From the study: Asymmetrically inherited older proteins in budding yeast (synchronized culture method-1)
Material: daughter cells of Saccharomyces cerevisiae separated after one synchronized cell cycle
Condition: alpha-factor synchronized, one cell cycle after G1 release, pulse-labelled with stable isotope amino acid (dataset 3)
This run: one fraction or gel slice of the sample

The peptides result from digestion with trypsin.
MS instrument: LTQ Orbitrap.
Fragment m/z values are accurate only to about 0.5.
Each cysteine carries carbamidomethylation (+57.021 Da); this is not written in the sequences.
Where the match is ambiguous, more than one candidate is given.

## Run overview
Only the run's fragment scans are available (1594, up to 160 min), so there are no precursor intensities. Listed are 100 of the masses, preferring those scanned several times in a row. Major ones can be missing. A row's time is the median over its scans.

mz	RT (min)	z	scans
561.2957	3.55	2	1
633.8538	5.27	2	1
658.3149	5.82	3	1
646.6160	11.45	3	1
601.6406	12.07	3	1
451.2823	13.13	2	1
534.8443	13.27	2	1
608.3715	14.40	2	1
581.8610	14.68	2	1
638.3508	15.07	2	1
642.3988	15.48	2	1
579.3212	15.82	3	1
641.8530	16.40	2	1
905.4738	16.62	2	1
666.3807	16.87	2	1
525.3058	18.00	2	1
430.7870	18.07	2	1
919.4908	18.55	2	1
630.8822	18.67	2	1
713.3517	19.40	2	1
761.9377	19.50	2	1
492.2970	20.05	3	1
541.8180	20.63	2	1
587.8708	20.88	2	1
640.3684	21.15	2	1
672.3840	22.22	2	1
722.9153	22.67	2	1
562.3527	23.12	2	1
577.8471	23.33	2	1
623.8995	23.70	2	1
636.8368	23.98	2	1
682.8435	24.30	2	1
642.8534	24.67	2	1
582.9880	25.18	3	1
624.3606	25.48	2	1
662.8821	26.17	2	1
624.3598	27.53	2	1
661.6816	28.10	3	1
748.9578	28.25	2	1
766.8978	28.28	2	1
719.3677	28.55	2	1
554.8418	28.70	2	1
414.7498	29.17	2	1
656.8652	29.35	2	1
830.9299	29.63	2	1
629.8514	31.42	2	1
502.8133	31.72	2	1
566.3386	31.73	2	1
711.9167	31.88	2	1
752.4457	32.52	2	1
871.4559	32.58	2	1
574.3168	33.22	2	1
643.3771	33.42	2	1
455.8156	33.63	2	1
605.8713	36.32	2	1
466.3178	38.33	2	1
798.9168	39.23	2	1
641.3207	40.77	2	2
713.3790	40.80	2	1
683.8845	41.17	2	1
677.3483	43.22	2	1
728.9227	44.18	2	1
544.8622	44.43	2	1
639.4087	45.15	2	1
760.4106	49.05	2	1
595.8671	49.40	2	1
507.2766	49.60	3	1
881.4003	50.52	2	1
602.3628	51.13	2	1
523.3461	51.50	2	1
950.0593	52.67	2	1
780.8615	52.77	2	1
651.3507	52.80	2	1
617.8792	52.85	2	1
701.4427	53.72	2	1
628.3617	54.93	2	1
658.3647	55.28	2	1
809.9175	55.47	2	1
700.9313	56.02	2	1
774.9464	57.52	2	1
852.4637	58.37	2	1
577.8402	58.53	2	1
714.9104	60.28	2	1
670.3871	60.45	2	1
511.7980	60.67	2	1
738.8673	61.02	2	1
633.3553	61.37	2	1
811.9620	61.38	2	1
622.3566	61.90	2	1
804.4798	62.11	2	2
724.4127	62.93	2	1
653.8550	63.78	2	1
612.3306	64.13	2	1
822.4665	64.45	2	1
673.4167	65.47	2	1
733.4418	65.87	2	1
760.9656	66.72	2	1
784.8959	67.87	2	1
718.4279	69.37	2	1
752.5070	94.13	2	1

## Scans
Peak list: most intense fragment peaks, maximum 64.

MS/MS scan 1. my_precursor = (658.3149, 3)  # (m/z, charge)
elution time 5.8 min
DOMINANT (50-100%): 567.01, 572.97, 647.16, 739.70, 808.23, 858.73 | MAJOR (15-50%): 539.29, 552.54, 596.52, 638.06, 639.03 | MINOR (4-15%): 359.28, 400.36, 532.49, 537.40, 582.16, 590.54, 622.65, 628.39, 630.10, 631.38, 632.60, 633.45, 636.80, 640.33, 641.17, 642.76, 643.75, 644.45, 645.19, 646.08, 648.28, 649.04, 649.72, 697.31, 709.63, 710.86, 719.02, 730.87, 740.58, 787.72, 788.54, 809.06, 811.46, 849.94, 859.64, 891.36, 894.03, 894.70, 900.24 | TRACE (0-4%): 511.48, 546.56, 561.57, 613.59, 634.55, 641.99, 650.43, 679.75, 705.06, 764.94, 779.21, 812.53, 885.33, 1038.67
Assignments: b(3) = 359.28 | y(3) = 400.36 | b(9)^2 = 532.49 | y(4) = 537.40 | y(13)^3 = 539.29 | y(14)^3 or b(10)-18^2 = 572.97 | y(15)^3 = 596.52 | y(10)^2 = 632.60 | y(5) = 697.31 | y(11)^2 = 710.86 | b(12)^2 = 719.02 | y(12)^2 = 739.70 | b(13)^2 = 787.72 | y(13)^2 = 808.23 | y(6) = 811.46 | y(6)+i = 812.53 | y(14)^2 = 858.73 | y(15)^2 = 894.03 | b(15)^2 = 900.24 | y(8) = 1038.67
Best candidate: WATHGRPEQVNCHPQR
Est. probability: 99%
Protein: Glutamine--fructose-6-phosphate aminotransferase [isomerizing] (GFA1, P14742)

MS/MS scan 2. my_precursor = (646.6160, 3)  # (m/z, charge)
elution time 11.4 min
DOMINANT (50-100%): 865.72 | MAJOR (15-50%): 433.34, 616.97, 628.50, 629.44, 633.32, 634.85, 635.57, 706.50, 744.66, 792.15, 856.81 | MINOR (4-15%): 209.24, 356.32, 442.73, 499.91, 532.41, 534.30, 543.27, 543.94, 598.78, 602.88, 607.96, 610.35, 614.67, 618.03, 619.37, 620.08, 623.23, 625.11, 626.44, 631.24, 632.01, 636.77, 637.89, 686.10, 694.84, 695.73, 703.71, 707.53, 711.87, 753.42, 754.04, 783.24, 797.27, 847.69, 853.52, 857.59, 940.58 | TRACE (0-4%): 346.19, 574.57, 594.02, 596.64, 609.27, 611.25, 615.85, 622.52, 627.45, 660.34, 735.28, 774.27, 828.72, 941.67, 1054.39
Assignments: b(2) = 209.24 | b(3) = 356.32 | y(4) = 433.34 | b(9)^2 = 499.91 | y(5) = 532.41 | b(10)^2 = 543.27 | b(11)-18^2 = 607.96 | b(11)^2 = 616.97 | y(6) = 619.37 | y(17)^3 = 623.23 | y(7) = 706.50 | y(7)+i = 707.53 | y(14)^2 = 711.87 | b(14)-18^2 = 744.66 | b(14)^2 = 753.42 | y(15)^2 = 792.15 | b(15)^2 = 797.27 | y(8) = 853.52 | y(16)^2 = 865.72 | y(9) = 940.58 | y(9)+i = 941.67
Best candidate: AHFCGSSHNSFSSVSGNR
Est. probability: 99%
Protein: Serine/threonine-protein kinase SKY1 (SKY1, Q03656)

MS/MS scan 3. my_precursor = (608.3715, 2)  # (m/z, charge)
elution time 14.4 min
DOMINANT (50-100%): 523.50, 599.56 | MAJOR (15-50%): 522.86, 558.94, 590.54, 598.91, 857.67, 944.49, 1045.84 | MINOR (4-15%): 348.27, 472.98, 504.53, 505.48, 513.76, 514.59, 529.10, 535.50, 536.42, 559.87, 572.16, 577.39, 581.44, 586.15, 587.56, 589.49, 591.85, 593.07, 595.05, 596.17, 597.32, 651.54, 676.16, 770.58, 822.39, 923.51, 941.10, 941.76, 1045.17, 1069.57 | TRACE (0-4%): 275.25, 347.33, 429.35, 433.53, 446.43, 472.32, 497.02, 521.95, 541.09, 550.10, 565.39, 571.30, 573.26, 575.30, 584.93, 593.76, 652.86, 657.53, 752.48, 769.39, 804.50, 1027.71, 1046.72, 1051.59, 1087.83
Assignments: y(9)-18^2 = 514.59 | y(9)^2 = 523.50 | y(10)^2 = 558.94 | prec-18^2 = 599.56 | y(5) = 657.53 | y(6)-18 = 752.48 | y(6) = 770.58 | y(7) = 857.67 | y(8) = 944.49 | y(9)-18 = 1027.71 | y(9) = 1045.84 | y(9)+i = 1046.72
Best candidate: VATSSLEQLK[Label:13C(6)]K[Label:13C(6)]
Est. probability: 95%
Protein: Transaldolase NQM1 (NQM1, P53228)

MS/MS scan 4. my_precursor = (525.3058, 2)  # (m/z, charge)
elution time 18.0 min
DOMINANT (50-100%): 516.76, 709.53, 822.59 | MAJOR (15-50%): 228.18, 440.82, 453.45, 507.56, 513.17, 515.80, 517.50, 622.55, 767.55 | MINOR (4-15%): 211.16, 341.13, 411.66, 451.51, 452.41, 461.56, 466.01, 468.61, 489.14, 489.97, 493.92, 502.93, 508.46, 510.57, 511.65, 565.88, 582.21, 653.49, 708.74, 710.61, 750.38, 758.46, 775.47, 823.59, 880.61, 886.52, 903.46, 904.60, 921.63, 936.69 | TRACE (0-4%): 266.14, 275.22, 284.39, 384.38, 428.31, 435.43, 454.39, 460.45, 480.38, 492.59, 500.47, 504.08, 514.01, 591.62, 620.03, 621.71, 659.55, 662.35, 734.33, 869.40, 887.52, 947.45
Assignments: b(2)-17 = 211.16 | b(2) = 228.18 | b(4) = 428.31 | y(4) = 508.46 | prec-18^2 = 516.76 | y(5) = 622.55 | y(6) = 709.53 | y(6)+i = 710.61 | y(7) = 822.59 | y(7)+i = 823.59 | b(8)-17 = 880.61 | y(8) = 936.69
Best candidate: INISNNLQK[Label:13C(6)]
Est. probability: 98%
Protein: 26S proteasome regulatory subunit RPN8 (RPN8, Q08723)

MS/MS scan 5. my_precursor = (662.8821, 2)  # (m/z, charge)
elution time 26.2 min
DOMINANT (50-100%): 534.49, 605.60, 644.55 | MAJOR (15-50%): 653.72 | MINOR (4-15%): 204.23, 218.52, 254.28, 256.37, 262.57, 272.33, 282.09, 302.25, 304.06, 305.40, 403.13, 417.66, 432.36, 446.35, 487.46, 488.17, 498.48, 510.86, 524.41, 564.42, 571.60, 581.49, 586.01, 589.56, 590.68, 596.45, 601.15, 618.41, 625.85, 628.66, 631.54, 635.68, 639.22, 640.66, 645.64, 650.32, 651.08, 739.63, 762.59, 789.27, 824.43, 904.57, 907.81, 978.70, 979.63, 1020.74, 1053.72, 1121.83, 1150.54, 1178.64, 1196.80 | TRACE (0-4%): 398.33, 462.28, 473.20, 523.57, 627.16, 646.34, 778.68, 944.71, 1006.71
Assignments: y(2) = 204.23 | b(2)-18 = 254.28 | b(2) = 272.33 | y(3) = 305.40 | y(12)^2 = 605.60 | b(6) = 640.66 | b(7) = 739.63 | b(9) = 907.81 | b(10) = 1020.74 | y(11) = 1053.72 | b(11) = 1121.83 | b(12) = 1178.64
Best candidate: DRPIASVPAITGK
Est. probability: 95%
Protein: Serine/threonine-protein phosphatase 2B catalytic subunit A1 (CNA1, P23287)

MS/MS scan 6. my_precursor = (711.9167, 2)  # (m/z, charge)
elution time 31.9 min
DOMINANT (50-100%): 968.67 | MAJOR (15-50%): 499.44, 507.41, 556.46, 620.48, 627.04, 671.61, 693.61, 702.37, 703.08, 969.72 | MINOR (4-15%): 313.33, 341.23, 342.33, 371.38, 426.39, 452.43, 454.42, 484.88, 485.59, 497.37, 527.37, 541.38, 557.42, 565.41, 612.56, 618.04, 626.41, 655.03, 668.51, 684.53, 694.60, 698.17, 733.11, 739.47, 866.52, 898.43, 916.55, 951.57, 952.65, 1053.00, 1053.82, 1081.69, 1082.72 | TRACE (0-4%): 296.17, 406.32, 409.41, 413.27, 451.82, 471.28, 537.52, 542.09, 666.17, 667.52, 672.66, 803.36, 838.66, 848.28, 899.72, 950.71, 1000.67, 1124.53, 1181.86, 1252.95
Assignments: b(6) = 471.28 | y(10)^2 = 527.37 | y(13)-18^2 = 618.04 | y(6) = 626.41 | y(13)^2 = 627.04 | b(8) = 684.53 | prec-18^2 = 703.08 | y(7) = 739.47 | y(8) = 838.66 | y(9) = 952.65 | y(10) = 1053.82 | y(12) = 1181.86
Best candidate: AVAGATNVLITTASK[Label:13C(6)]
Est. probability: 98%
Protein: Protein SLA2 (SLA2, P33338)

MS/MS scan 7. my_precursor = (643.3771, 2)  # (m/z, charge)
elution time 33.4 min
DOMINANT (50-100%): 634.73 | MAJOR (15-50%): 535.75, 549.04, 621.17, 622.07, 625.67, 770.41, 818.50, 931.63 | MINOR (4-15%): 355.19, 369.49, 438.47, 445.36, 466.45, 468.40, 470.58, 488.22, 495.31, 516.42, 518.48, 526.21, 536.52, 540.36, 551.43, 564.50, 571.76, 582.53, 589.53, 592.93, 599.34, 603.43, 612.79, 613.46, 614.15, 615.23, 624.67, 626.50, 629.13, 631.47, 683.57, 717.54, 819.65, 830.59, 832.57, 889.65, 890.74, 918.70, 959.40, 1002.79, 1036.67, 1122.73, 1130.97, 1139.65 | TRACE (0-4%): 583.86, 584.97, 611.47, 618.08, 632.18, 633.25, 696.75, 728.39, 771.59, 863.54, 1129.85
Assignments: b(4) = 355.19 | b(5) = 468.40 | y(4) = 488.22 | b(6)-18 = 551.43 | y(5) = 589.53 | prec-18^2 = 634.73 | y(6) = 717.54 | y(7) = 818.50 | y(7)+i = 819.65 | y(8) = 931.63 | y(9) = 1002.79 | b(11)-17 = 1122.73 | b(11) = 1139.65
Best candidate: IGIALTQTNNIK
Est. probability: 99%
Protein: Chromatin structure-remodeling complex protein RSC58 (RSC58, Q07979)

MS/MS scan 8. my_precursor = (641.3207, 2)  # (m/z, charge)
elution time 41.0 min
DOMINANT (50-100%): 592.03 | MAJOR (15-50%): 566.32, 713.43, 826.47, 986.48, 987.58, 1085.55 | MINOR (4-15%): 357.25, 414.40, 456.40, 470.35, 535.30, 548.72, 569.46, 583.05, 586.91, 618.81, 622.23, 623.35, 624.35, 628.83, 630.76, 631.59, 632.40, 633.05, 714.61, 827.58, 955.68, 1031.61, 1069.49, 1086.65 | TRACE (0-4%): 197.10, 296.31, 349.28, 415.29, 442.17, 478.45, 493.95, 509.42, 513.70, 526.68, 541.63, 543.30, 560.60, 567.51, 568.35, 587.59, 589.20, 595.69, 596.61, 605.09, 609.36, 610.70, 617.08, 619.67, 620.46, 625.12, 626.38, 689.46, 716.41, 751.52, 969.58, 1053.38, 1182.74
Assignments: b(2) = 197.10 | b(3) = 296.31 | y(3) = 349.28 | y(6)^2 = 357.25 | b(4) = 456.40 | y(8)^2 = 493.95 | y(4) = 509.42 | y(5) = 566.32 | y(5)+i = 567.51 | b(5) = 569.46 | y(10)^2 = 592.03 | prec-18^2 = 632.40 | y(6) = 713.43 | y(6)+i = 714.61 | b(6) = 716.41 | y(7) = 826.47 | y(7)+i = 827.58 | y(8) = 986.48 | y(8)+i = 987.58 | y(9) = 1085.55 | y(9)+i = 1086.65 | y(10) = 1182.74
Best candidate: VPVCIFGCTTK
Est. probability: 99%
Protein: Origin recognition complex subunit 4 (ORC4, P54791)

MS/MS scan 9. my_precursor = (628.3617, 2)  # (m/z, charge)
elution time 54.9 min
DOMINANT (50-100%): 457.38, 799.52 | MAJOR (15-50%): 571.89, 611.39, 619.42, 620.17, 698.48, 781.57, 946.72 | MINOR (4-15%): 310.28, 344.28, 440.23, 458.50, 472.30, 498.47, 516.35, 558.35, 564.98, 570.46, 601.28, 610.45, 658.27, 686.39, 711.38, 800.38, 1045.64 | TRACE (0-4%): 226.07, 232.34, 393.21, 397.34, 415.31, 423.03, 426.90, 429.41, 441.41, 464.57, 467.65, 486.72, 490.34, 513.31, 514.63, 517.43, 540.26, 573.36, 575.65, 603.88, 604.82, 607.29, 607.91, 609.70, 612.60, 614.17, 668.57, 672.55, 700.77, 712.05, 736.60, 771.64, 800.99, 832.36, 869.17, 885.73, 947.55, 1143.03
Assignments: y(2) = 232.34 | b(3) = 310.28 | a(4) = 429.41 | y(4)-17 = 440.23 | y(4)-17+i = 441.41 | b(4) or y(4) = 457.38 | b(5) = 558.35 | y(5) = 570.46 | y(11)^2 = 571.89 | y(6)-17 = 610.45 | b(6)-18 = 611.39 | prec-18^2 = 619.42 | b(7) = 686.39 | y(7) = 698.48 | b(8)-18 = 781.57 | y(8) = 799.52 | y(8)+i = 800.38 | y(9) = 946.72 | y(9)+i = 947.55 | y(10) = 1045.64
Best candidate: LPVFTAGIPQGR
Est. probability: 99%
Protein: Kelch repeat-containing protein 1 (KEL1, P38853)

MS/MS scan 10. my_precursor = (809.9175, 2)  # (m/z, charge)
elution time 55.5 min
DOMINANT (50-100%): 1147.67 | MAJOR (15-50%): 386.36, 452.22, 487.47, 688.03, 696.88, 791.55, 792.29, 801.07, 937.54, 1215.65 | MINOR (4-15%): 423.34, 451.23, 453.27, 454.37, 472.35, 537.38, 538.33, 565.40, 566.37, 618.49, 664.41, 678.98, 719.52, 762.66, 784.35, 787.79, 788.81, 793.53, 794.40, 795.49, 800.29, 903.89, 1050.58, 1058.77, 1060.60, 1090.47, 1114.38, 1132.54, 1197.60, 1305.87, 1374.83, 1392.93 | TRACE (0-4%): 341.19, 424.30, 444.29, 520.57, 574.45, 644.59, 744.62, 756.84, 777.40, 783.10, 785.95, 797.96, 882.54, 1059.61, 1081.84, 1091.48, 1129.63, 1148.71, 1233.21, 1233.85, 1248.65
Assignments: y(3) = 386.36 | b(5)-18 = 454.37 | b(5) = 472.35 | y(4) = 487.47 | y(10)-18^2 = 565.40 | y(10)^2 = 574.45 | y(5) = 618.49 | y(13)-18^2 = 688.03 | y(13)^2 = 696.88 | y(6) = 719.52 | prec-18^2 = 801.07 | b(9)-18 = 882.54 | y(8) = 937.54 | y(9) = 1050.58 | y(10)-18 = 1129.63 | b(11) = 1132.54 | y(10) = 1147.67 | y(10)+i = 1148.71 | b(12)-18 = 1215.65 | b(12) = 1233.85 | y(11) = 1248.65 | y(12) = 1305.87 | y(13)-18 = 1374.83
Best candidate: LLSGTPIMSTMTPNR
Est. probability: 99%
Protein: Nucleolar protein NET1 (NET1, P47035)

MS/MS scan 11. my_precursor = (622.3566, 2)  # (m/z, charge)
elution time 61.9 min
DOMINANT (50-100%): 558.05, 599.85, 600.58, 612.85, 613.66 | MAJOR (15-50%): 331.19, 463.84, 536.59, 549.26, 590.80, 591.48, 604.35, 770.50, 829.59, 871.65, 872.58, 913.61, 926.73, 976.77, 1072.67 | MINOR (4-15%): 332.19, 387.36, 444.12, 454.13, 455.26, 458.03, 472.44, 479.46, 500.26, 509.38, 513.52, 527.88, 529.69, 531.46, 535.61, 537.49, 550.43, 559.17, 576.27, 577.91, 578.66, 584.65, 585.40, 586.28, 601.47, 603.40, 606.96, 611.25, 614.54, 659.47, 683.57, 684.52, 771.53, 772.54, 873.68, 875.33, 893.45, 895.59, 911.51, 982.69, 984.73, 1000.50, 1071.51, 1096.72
Assignments: y(3) = 331.19 | a(4) = 387.36 | b(5) = 472.44 | y(5) = 531.46 | y(10)-18^2 = 536.59 | b(6) = 585.40 | y(6) = 659.47 | y(7) = 772.54 | y(8) = 829.59 | b(9)-18 = 895.59 | b(9) = 913.61 | y(9) = 976.77 | b(10)-18 = 982.69 | b(10) = 1000.50 | y(10)-17 = 1072.67
Best candidate: GPLFGLQSISPK
Est. probability: 99%
Protein: Protein FMP27, mitochondrial (FMP27, Q06179)

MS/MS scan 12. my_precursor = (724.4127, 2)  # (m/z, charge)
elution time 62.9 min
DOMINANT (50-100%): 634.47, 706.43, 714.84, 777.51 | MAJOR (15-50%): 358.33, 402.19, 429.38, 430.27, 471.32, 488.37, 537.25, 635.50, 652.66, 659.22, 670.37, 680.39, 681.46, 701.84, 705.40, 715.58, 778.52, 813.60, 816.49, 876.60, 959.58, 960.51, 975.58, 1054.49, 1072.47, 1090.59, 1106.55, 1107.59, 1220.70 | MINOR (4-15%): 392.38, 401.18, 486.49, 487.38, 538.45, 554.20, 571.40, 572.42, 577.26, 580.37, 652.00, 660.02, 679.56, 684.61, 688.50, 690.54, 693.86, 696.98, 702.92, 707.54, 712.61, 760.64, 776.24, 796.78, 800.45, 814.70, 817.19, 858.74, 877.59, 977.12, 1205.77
Assignments: y(3) = 358.33 | y(4) or b(4)-17 = 471.32 | b(4) = 488.37 | y(5) = 572.42 | y(6) = 659.22 | y(6)+i = 660.02 | b(6)-18 = 670.37 | b(6) = 688.50 | prec-18^2 = 715.58 | y(7) = 760.64 | b(8) = 876.60 | b(8)+i = 877.59 | b(9)-18 = 959.58 | b(10) = 1090.59 | y(10) = 1107.59 | y(11) = 1220.70
Best candidate: VQIFSLTSTIPNK
Est. probability: 99%
Protein: DNA polymerase alpha-binding protein (CTF4, Q01454)

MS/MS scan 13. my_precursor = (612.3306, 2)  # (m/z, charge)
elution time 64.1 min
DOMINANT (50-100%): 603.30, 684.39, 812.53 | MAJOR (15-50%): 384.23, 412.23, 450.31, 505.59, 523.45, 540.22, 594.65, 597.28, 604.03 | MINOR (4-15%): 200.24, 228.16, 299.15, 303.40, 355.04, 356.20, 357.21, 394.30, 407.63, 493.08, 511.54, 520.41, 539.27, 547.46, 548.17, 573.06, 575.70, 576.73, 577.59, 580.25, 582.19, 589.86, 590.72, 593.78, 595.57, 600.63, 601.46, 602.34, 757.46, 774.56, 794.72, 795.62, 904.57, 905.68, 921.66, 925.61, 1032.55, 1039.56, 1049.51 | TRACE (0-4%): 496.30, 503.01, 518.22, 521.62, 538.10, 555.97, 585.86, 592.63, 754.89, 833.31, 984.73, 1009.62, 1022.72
Assignments: b(3) = 299.15 | a(4) = 384.23 | b(4)-18 = 394.30 | b(4) = 412.23 | y(3) = 450.31 | y(8)^2 = 520.41 | b(5) = 540.22 | y(9)^2 = 555.97 | y(4)-17 = 580.25 | y(4) = 597.28 | prec-18^2 = 603.30 | y(5) = 684.39 | b(7)-17 = 757.46 | b(7) = 774.56 | y(6) = 812.53 | b(8)-17 = 904.57 | b(8)-17+i = 905.68 | y(7) = 925.61 | b(9)-17 = 1032.55 | y(8) = 1039.56 | b(9) = 1049.51
Best candidate: LANIQSFFQR
Est. probability: 99%
Protein: Golgi apparatus membrane protein TVP23 (TVP23, P38962)

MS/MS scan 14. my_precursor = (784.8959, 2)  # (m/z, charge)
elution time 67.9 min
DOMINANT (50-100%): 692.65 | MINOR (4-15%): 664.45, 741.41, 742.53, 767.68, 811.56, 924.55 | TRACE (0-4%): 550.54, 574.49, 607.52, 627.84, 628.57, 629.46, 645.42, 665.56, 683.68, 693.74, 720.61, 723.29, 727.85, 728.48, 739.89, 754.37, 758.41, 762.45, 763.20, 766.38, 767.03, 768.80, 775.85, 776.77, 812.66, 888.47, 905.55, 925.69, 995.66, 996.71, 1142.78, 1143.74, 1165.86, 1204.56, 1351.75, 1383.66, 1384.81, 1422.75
Assignments: y(7) = 664.45 | y(7)+i = 665.56 | y(14)^2 = 692.65 | b(8)-17 = 741.41 | b(8) = 758.41 | y(8) = 811.56 | y(8)+i = 812.66 | b(9)-17 = 888.47 | b(9) = 905.55 | y(9) = 924.55 | y(9)+i = 925.69 | y(10) = 995.66 | y(10)+i = 996.71 | b(14) = 1351.75 | y(14) = 1383.66 | y(14)+i = 1384.81 | b(15) = 1422.75
Best candidate: NAPGSFALFGGNAFAK
Est. probability: 99%
Protein: Mitochondrial GTP/GDP carrier protein 1 (GGC1, P38988)

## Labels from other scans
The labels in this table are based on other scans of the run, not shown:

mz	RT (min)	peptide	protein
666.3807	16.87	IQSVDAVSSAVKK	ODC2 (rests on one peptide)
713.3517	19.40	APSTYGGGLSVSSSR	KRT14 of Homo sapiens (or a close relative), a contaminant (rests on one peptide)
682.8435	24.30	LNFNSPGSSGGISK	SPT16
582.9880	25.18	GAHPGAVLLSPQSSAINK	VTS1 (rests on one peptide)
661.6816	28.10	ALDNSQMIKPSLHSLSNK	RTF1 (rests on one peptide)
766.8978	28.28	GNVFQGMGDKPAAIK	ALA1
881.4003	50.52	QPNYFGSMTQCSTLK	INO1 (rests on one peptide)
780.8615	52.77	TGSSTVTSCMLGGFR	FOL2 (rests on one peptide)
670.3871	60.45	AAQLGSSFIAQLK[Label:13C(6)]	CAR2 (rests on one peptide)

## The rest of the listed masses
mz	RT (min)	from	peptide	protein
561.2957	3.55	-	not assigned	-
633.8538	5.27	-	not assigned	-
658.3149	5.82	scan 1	WATHGRPEQVNCHPQR	GFA1
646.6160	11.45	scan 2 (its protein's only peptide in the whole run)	AHFCGSSHNSFSSVSGNR	SKY1 (rests on one peptide)
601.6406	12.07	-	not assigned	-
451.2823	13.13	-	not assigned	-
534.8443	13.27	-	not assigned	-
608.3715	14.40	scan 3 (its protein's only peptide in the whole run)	VATSSLEQLK[Label:13C(6)]K[Label:13C(6)]	NQM1 (rests on one peptide)
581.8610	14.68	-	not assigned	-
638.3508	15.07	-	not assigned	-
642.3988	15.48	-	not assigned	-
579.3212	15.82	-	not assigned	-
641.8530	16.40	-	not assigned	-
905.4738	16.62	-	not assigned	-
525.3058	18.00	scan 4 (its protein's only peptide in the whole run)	INISNNLQK[Label:13C(6)]	RPN8 (rests on one peptide)
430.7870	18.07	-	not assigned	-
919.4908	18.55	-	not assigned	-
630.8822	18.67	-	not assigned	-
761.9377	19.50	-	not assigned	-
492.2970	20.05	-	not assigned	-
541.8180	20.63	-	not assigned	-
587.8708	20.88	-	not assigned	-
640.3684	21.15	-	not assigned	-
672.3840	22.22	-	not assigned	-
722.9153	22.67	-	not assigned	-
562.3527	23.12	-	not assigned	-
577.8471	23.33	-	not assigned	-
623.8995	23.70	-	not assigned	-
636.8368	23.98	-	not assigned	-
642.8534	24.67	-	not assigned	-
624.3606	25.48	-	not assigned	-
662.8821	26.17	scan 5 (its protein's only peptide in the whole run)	DRPIASVPAITGK	CNA1 (rests on one peptide)
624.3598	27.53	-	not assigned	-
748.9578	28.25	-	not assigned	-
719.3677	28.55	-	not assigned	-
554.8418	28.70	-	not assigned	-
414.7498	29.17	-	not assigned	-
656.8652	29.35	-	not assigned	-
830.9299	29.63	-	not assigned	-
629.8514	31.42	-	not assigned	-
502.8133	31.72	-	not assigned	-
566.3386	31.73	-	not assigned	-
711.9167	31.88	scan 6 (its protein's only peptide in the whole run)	AVAGATNVLITTASK[Label:13C(6)]	SLA2 (rests on one peptide)
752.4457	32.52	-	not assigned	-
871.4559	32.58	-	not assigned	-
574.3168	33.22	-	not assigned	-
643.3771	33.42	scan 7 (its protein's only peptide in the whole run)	IGIALTQTNNIK	RSC58 (rests on one peptide)
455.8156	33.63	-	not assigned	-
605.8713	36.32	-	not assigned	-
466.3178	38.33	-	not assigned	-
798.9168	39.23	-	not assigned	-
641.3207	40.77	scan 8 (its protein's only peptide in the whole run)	VPVCIFGCTTK	ORC4 (rests on one peptide)
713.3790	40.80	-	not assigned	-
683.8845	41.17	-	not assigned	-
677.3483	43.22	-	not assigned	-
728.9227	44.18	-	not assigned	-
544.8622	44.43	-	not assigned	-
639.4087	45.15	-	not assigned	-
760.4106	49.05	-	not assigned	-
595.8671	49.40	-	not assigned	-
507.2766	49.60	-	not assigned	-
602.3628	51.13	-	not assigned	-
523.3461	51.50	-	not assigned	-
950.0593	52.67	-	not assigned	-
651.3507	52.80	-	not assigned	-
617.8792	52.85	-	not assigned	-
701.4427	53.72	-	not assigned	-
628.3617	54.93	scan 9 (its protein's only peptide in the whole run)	LPVFTAGIPQGR	KEL1 (rests on one peptide)
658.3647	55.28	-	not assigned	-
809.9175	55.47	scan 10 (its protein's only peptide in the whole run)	LLSGTPIMSTMTPNR	NET1 (rests on one peptide)
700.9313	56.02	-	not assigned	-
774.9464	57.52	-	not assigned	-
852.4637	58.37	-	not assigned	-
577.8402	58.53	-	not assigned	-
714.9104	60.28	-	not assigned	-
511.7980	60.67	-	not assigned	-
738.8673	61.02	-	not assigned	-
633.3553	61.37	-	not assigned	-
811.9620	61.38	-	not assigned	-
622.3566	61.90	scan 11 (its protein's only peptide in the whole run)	GPLFGLQSISPK	FMP27 (rests on one peptide)
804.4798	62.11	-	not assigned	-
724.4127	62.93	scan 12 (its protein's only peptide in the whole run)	VQIFSLTSTIPNK	CTF4 (rests on one peptide)
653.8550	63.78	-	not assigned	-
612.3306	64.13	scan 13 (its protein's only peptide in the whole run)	LANIQSFFQR	TVP23 (rests on one peptide)
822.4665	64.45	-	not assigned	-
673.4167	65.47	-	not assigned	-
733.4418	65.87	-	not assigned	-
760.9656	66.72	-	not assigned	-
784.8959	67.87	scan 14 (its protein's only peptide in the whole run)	NAPGSFALFGGNAFAK	GGC1 (rests on one peptide)
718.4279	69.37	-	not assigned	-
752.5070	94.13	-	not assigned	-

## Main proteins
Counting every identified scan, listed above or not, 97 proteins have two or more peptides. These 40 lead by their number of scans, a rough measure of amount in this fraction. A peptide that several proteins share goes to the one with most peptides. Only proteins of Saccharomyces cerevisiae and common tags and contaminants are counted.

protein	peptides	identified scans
Glyceraldehyde-3-phosphate dehydrogenase 3 (TDH3, P00359) (or a close relative)	2	52
Pyruvate kinase 1 (CDC19, P00549)	5	40
Large ribosomal subunit protein uL2B (RPL2B, P0CX46)	3	30
Small ribosomal subunit protein eS17B (RPS17B, P14127) (or a close relative)	2	30
Large ribosomal subunit protein uL4A (RPL4A, P10664)	2	28
Fructose-bisphosphate aldolase (FBA1, P14540)	2	27
Fatty acid synthase subunit alpha (FAS2, P19097)	7	24
Alcohol dehydrogenase 1 (ADH1, P00330)	2	24
Large ribosomal subunit protein eL19A (RPL19A, P0CX82)	2	15
5-methyltetrahydropteroyltriglutamate--homocysteine methyltransferase (MET6, P05694)	3	11
Small ribosomal subunit protein uS17A (RPS11A, P0CX47)	2	10
ATP-dependent RNA helicase eIF4A (TIF1, P10081)	2	9
Cystathionine beta-synthase (CYS4, P32582)	2	7
Fatty acid synthase subunit beta (FAS1, P07149)	5	6
Multifunctional protein URA2 (URA2, P07259)	4	6
Small ribosomal subunit protein uS13A (RPS18A, P0CX55)	3	6
Enolase 2 (ENO2, P00925)	2	6
Large ribosomal subunit protein uL30A (RPL7A, P05737) (or a close relative)	2	6
Elongation factor 3A (YEF3, P16521)	4	5
Acetyl-coenzyme A synthetase 2 (ACS2, P52910)	3	5
SRP-independent targeting protein 3 (PHO88, P38264)	2	5
Small ribosomal subunit protein uS15 (RPS13, P05756)	2	5
Putative proline--tRNA ligase YHR020W (YHR020W, P38708)	4	4
Cell division control protein 48 (CDC48, P25694)	3	4
Phosphoglycerate kinase (PGK1, P00560)	3	4
Large ribosomal subunit protein eL43A (RPL43A, P0CX25)	2	4
Small ribosomal subunit protein uS4B (RPS9B, P05755) (or a close relative)	2	4
Import motor subunit, mitochondrial (SSC1, P0CS90)	2	4
Pyruvate decarboxylase isozyme 1 (PDC1, P06169)	2	4
Acetyl-CoA carboxylase (ACC1, Q00955)	3	3
Pentafunctional AROM polypeptide (ARO1, P08566)	3	3
eIF-2-alpha kinase activator GCN1 (GCN1, P33892)	3	3
Adenosylhomocysteinase (SAH1, P39954)	3	3
Glutamine--fructose-6-phosphate aminotransferase [isomerizing] (GFA1, P14742)	3	3
Succinate--CoA ligase [ADP-forming] subunit alpha, mitochondrial (LSC1, P53598)	3	3
S-adenosylmethionine synthase 2 (SAM2, P19358)	2	3
Large ribosomal subunit protein eL6B (RPL6B, P05739) (or a close relative)	2	3
Eukaryotic translation initiation factor 3 subunit G (TIF35, Q04067)	2	3
Non-selective voltage-gated ion channel 1 (POR1, P04840)	2	3
Peptidyl-prolyl cis-trans isomerase (CPR1, P14832)	2	3